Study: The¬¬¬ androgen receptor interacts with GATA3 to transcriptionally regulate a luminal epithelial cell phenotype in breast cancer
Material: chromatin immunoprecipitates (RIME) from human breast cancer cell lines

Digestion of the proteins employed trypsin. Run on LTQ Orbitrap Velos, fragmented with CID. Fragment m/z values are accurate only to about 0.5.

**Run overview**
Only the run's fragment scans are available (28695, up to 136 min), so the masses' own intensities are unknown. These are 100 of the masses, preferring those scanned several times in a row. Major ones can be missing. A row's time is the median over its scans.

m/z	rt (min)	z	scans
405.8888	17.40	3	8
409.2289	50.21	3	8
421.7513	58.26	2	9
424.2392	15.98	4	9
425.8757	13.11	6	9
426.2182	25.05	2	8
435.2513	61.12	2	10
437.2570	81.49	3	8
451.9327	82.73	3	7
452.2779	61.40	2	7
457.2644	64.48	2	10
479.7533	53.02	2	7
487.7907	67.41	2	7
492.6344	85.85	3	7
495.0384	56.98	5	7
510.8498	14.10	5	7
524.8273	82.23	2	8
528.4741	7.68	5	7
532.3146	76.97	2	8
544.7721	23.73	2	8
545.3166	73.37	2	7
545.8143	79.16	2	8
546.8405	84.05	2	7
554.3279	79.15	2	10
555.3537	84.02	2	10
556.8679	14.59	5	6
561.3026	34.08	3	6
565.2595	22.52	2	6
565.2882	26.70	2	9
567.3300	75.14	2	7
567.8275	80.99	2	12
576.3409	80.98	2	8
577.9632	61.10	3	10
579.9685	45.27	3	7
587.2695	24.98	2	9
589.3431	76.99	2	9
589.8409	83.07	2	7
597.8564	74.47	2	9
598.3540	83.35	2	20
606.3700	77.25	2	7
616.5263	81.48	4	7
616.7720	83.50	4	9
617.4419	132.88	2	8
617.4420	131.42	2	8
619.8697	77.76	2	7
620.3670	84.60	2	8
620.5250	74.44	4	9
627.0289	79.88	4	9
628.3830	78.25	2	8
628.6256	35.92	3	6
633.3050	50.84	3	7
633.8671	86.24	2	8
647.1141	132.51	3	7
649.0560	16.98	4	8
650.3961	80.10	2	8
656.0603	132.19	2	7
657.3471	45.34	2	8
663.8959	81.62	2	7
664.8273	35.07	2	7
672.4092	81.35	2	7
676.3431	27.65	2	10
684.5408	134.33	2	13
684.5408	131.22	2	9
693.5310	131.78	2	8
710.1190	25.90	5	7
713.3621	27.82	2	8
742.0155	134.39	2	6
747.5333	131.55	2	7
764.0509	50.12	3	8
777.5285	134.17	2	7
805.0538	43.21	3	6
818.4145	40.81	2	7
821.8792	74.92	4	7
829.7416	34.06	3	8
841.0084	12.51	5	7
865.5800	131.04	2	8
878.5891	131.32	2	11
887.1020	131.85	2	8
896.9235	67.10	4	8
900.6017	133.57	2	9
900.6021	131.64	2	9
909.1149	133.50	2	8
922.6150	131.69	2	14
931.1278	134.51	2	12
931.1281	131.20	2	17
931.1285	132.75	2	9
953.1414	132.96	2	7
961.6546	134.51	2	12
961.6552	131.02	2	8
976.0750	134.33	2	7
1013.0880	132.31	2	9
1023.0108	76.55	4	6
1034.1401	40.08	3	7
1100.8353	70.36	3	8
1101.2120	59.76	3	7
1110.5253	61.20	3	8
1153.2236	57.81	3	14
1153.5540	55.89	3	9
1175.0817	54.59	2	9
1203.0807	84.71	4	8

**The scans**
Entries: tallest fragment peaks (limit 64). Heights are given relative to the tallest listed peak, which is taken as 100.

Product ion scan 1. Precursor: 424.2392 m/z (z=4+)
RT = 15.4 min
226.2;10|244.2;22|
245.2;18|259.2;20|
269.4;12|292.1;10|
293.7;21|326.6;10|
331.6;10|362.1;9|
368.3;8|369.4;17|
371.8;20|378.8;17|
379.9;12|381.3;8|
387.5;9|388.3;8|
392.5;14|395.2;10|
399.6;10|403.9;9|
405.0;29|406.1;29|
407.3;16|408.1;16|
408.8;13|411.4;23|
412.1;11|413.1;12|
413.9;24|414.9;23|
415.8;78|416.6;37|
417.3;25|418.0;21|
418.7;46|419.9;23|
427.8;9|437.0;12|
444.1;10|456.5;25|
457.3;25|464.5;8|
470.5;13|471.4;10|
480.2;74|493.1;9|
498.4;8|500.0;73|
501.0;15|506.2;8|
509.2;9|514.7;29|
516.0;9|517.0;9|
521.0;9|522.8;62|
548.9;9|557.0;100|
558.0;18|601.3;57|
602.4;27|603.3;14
What each peak is: 456.5 is y8(2+); 480.2 is y13(3+); 500.0 is y9(2+); 522.8 is y14(3+); 557.0 is y10(2+)
Matches:
1. KKPPMNSMR[Dimethyl]GGLPPR: 75%
2. something else: 25%
Protein: RNA-binding protein EWS (EWSR1, Q01844), if the peptide is right

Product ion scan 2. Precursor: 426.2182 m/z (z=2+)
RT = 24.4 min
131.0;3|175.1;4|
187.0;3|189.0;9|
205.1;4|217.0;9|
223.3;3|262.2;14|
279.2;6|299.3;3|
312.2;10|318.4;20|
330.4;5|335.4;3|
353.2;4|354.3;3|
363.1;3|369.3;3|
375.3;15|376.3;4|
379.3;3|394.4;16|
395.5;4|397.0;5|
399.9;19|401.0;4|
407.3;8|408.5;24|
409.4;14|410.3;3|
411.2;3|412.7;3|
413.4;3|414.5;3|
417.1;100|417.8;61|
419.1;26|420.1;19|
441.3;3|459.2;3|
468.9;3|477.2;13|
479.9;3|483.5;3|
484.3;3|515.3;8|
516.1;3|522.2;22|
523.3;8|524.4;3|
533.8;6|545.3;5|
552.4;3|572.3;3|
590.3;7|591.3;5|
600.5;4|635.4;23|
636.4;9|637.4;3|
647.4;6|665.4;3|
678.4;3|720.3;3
What each peak is: 175.1 is y1; 189.0 is a2; 217.0 is b2; 262.2 is y2; 312.2 is b3-18; 318.4 is y5(2+); 375.3 is y3; 376.3 is y3 iso1; 417.1 is precursor-18(2+); 459.2 is b4-18; 477.2 is b4; 522.2 is y4; 523.3 is y4 iso1; 572.3 is b5-18; 590.3 is b5; 635.4 is y5; 636.4 is y5 iso1
Matches:
1. DTLM[Oxidation]ISR: 99%

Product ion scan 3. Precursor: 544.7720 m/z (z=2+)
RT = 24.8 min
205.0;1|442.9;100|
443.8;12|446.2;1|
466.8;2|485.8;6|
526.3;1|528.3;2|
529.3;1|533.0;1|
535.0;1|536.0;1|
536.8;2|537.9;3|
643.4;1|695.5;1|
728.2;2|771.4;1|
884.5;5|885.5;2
What each peak is: 442.9 is y10(2+); 446.2 is b5; 528.3 is y6; 884.5 is y10; 885.5 is y10 iso1
Matches:
1. GFP[Oxidation]GADGVAGPK: 40%
2. something else: 60%
Protein: Collagen alpha-1(I) chain (COL1A1, P02452), if the peptide is right

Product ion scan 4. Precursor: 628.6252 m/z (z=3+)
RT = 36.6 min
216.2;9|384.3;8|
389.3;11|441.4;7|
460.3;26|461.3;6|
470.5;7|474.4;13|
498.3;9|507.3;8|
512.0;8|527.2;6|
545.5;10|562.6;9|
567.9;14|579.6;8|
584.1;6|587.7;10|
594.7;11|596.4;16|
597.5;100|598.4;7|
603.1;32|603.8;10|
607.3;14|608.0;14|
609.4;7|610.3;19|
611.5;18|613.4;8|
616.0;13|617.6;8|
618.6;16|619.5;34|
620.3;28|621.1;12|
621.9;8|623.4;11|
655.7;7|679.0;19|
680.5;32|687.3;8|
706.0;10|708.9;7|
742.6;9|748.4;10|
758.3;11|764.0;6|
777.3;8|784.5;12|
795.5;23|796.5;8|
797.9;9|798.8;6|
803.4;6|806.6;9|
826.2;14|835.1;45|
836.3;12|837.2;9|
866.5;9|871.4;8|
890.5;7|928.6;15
What each peak is: 216.2 is b2; 389.3 is y3; 441.4 is b5; 460.3 is y4; 461.3 is y4 iso1; 507.3 is y9(2+); 545.5 is b11(2+); 603.1 is b12(2+); 623.4 is y5; 680.5 is y6; 742.6 is b8; 748.4 is b15(2+); 758.3 is y14(2+); 795.5 is y7; 796.5 is y7 iso1; 797.9 is b16(2+); 835.1 is y16(2+); 866.5 is y8; 871.4 is b9
Matches:
1. SKPGAAMVEM[Oxidation]ADGYAVDR: 90%
2. SKPGAAM[Oxidation]VEMADGYAVDR: 5%
Protein: Heterogeneous nuclear ribonucleoprotein L (HNRNPL, P14866)

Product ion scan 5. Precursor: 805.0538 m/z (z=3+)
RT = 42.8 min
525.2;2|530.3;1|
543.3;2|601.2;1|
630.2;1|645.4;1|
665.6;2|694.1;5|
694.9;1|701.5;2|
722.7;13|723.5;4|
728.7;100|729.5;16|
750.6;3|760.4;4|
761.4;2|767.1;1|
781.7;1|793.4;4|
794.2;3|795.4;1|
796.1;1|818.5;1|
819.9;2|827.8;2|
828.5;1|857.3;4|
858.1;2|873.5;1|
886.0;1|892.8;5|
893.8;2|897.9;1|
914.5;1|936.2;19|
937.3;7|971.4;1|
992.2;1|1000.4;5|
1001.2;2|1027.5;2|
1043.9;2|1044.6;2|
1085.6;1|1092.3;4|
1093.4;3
What each peak is: 525.2 is b5-18; 694.1 is y13(2+); 722.7 is y21-18(3+); 728.7 is y21(3+); 750.6 is y14(2+); 760.4 is y7; 761.4 is y7 iso1; 827.8 is b16(2+); 857.3 is y16(2+); 892.8 is y17(2+); 936.2 is y18(2+); 1000.4 is y19(2+); 1027.5 is b10; 1043.9 is y20(2+); 1092.3 is y21(2+)
Matches:
1. DDPSQSANVLGEAQKLN[Deamidated]DSQAPK: 90%
2. DDPSQSANVLGEAQ[Deamidated]KLNDSQAPK: 5%
Protein: Immunoglobulin G-binding protein A (spa, P38507, Staphylococcus aureus), a common contaminant

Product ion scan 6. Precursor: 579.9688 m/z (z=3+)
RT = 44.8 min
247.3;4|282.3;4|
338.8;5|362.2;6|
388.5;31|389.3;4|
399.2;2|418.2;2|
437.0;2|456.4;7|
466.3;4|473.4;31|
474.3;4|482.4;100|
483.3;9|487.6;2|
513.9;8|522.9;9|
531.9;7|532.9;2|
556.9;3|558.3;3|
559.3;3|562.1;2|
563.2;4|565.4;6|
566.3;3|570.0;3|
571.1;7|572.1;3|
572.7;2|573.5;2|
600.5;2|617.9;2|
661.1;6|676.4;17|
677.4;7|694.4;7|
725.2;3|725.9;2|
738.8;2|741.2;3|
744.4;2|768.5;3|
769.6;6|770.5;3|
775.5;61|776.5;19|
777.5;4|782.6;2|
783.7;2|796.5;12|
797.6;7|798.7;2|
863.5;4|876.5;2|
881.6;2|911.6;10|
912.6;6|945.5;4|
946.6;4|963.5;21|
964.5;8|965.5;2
What each peak is: 388.5 is b8(2+); 418.2 is y3; 466.3 is b5; 473.4 is y8-18(2+); 482.4 is y8(2+); 522.9 is b11(2+) or y9-18(2+); 531.9 is y9(2+); 565.4 is y4; 566.3 is y4 iso1; 676.4 is b7; 694.4 is y5; 775.5 is b8; 776.5 is b8 iso1; 963.5 is y8; 964.5 is y8 iso1
Matches:
1. HGGTIPIVPTAEFQDR: 99%
Protein: Glutamate dehydrogenase 1, mitochondrial (GLUD1, P00367)

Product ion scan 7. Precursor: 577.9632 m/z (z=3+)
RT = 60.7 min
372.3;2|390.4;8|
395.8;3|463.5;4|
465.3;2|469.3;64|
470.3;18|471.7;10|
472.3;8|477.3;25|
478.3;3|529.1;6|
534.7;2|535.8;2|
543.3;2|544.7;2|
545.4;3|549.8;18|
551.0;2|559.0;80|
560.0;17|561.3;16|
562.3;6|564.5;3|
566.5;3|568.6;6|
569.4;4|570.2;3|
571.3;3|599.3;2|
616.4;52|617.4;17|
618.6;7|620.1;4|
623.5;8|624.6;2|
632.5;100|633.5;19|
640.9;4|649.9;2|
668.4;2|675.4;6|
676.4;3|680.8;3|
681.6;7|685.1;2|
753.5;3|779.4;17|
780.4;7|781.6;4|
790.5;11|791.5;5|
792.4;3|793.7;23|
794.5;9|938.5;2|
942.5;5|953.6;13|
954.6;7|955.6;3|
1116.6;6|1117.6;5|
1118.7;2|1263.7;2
What each peak is: 372.3 is y3; 390.4 is y6(2+); 395.8 is b7(2+); 465.3 is b4; 469.3 is y4; 470.3 is y4 iso1; 471.7 is y7(2+); 477.3 is b8(2+); 549.8 is b9-18(2+); 559.0 is b9(2+); 599.3 is y5-17; 616.4 is y5; 617.4 is y5 iso1; 632.5 is b10(2+); 675.4 is b6; 676.4 is b6 iso1; 779.4 is y6; 780.4 is y6 iso1; 790.5 is b7; 791.5 is b7 iso1; 793.7 is b13(2+); 942.5 is y7; 953.6 is b8; 954.6 is b8 iso1; 1116.6 is b9; 1117.6 is b9 iso1; 1263.7 is b10
Matches:
1. DHVLPIDYYFPPQK: 99%
Protein: Androgen receptor (AR, P10275)

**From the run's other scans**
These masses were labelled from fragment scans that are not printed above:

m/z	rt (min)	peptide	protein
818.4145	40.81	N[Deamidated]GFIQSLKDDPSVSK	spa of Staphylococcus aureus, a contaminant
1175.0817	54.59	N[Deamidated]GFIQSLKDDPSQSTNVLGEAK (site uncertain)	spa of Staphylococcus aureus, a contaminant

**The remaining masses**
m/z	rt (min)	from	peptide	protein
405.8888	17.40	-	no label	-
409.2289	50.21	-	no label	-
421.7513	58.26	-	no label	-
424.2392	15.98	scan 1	KKPPMNSMR[Dimethyl]GGLPPR (uncertain)	EWSR1, if the peptide is right
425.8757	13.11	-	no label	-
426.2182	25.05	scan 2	DTLM[Oxidation]ISR	-
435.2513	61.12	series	likely a PEG-type polymer or detergent, one of a series with steps of C2H4O	-
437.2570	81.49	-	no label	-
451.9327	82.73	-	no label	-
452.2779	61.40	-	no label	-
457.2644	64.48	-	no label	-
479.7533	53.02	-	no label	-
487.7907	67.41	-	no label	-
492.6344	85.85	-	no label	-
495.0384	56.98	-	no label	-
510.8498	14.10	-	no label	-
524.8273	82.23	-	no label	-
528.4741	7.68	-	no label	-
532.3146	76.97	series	likely a PEG-type polymer or detergent, one of a series with steps of C2H4O	-
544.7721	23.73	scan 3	GFP[Oxidation]GADGVAGPK (only a guess)	COL1A1, if the peptide is right
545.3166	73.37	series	likely a PEG-type polymer or detergent, one of a series with steps of C2H4O	-
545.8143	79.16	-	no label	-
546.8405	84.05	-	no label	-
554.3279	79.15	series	likely a PEG-type polymer or detergent, one of a series with steps of C2H4O	-
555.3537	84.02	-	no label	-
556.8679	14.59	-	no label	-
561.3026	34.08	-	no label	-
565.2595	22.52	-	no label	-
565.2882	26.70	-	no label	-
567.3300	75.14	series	likely a PEG-type polymer or detergent, one of a series with steps of C2H4O	-
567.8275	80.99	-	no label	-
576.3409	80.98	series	likely a PEG-type polymer or detergent, one of a series with steps of C2H4O	-
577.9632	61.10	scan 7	DHVLPIDYYFPPQK	AR
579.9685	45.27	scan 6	HGGTIPIVPTAEFQDR	GLUD1
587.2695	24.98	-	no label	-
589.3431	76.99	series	likely a PEG-type polymer or detergent, one of a series with steps of C2H4O	-
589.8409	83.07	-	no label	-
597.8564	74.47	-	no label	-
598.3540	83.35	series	likely a PEG-type polymer or detergent, one of a series with steps of C2H4O	-
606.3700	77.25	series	likely a PEG-type polymer or detergent, one of a series with steps of C2H4O	-
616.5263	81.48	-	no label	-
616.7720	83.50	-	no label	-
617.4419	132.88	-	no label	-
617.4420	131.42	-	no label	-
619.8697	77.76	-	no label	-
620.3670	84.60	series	likely a PEG-type polymer or detergent, one of a series with steps of C2H4O	-
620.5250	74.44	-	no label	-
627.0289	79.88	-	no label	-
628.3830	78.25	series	likely a PEG-type polymer or detergent, one of a series with steps of C2H4O	-
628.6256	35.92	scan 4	SKPGAAMVEM[Oxidation]ADGYAVDR (site uncertain)	HNRNPL
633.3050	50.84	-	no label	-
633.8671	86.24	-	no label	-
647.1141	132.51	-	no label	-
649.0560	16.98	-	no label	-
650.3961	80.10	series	likely a PEG-type polymer or detergent, one of a series with steps of C2H4O	-
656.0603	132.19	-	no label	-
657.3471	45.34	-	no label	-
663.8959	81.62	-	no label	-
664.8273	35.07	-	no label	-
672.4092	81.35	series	likely a PEG-type polymer or detergent, one of a series with steps of C2H4O	-
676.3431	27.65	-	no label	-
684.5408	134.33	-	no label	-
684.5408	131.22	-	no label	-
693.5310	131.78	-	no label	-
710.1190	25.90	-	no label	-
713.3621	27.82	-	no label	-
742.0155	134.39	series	likely a PEG-type polymer or detergent, one of a series with steps of C2H4O	-
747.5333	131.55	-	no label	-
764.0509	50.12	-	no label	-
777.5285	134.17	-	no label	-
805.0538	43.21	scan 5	DDPSQSANVLGEAQKLN[Deamidated]DSQAPK (site uncertain)	spa of Staphylococcus aureus, a contaminant
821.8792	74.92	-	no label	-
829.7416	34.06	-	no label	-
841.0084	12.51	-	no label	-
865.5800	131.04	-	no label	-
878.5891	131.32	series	likely a PEG-type polymer or detergent, one of a series with steps of C2H4O	-
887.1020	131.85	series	likely a PEG-type polymer or detergent, one of a series with steps of C2H4O	-
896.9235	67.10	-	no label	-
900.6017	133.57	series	likely a PEG-type polymer or detergent, one of a series with steps of C2H4O	-
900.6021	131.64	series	likely a PEG-type polymer or detergent, one of a series with steps of C2H4O	-
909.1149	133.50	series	likely a PEG-type polymer or detergent, one of a series with steps of C2H4O	-
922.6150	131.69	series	likely a PEG-type polymer or detergent, one of a series with steps of C2H4O	-
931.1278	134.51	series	likely a PEG-type polymer or detergent, one of a series with steps of C2H4O	-
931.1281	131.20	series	likely a PEG-type polymer or detergent, one of a series with steps of C2H4O	-
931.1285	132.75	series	likely a PEG-type polymer or detergent, one of a series with steps of C2H4O	-
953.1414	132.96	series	likely a PEG-type polymer or detergent, one of a series with steps of C2H4O	-
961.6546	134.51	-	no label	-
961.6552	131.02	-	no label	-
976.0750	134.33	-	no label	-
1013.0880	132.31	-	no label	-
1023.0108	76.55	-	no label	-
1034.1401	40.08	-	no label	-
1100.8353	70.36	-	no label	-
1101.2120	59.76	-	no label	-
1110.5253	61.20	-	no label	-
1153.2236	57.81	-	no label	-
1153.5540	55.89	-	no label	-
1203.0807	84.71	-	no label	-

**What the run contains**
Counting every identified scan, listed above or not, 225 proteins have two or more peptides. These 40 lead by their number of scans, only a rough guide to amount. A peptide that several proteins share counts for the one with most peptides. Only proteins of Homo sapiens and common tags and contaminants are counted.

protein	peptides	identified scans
Immunoglobulin G-binding protein A (spa, P38507, Staphylococcus aureus), a common contaminant	109	966
Keratin, type II cytoskeletal 1 (KRT1, P04264), a common contaminant	33	86
Keratin, type I cytoskeletal 10 (KRT10, P13645), a common contaminant	29	84
Fatty acid synthase (FASN, P49327)	40	76
Serine protease 1 (PRSS1, P00760, Bos taurus), a common contaminant	16	74
Androgen receptor (AR, P10275)	19	68
Heterogeneous nuclear ribonucleoproteins A2/B1 (HNRNPA2B1, P22626)	19	66
Albumin (ALB, P02769, Bos taurus), a common contaminant	20	60
Heat shock protein HSP 90-alpha (HSP90AA1, P07900)	25	57
Glycogen [starch] synthase, muscle (GYS1, P13807)	20	45
Keratin, type I cytoskeletal 19 (KRT19, P08727)	19	41
Heterogeneous nuclear ribonucleoprotein L (HNRNPL, P14866)	13	41
Glutamate dehydrogenase 1, mitochondrial (GLUD1, P00367)	14	37
Heterogeneous nuclear ribonucleoprotein M (HNRNPM, P52272)	17	36
Keratin, type II cytoskeletal 6A (KRT6A, P02538), a common contaminant	14	36
Splicing factor, proline- and glutamine-rich (SFPQ, P23246)	17	34
Heterogeneous nuclear ribonucleoprotein K (HNRNPK, P61978)	14	34
ETS domain-containing transcription factor ERF (ERF, P50548)	13	34
Keratin, type II cytoskeletal 2 epidermal (KRT2, P35908), a common contaminant	20	33
Keratin, type I cytoskeletal 9 (KRT9, P35527), a common contaminant	15	32
Collagen alpha-1(I) chain (COL1A1, P02452)	15	32
Coronin-1B (CORO1B, Q9BR76)	15	31
Heterogeneous nuclear ribonucleoprotein U (HNRNPU, Q00839)	15	30
Keratin, type I cytoskeletal 16 (KRT16, P08779), a common contaminant	15	30
Far upstream element-binding protein 2 (KHSRP, Q92945)	15	29
Keratin, type II cytoskeletal 8 (KRT8, P05787)	13	28
Prelamin-A/C (LMNA, P02545)	15	27
ATP-dependent RNA helicase A (DHX9, Q08211)	15	26
Heterogeneous nuclear ribonucleoprotein A1 (HNRNPA1, P09651)	11	25
Heat shock cognate 71 kDa protein (HSPA8, P11142)	12	24
Regulator of chromosome condensation (RCC1, P18754)	11	24
Carbonic anhydrase 2 (CA2, P00921, Bos taurus), a common contaminant	10	24
Poly [ADP-ribose] polymerase 1 (PARP1, P09874)	15	23
Heterogeneous nuclear ribonucleoprotein A3 (HNRNPA3, P51991)	9	23
Actin, cytoplasmic 2 (ACTG1, P63261) (or a close relative)	8	22
Keratin, type I cytoskeletal 18 (KRT18, P05783)	12	21
Keratin, type II cytoskeletal 5 (KRT5, P13647), a common contaminant	11	21
Alpha-S1-casein (CSN1S1, P02662, Bos taurus), a common contaminant	8	21
Ataxin-2-like protein (ATXN2L, Q8WWM7)	13	20
Probable ATP-dependent RNA helicase DDX5 (DDX5, P17844)	10	20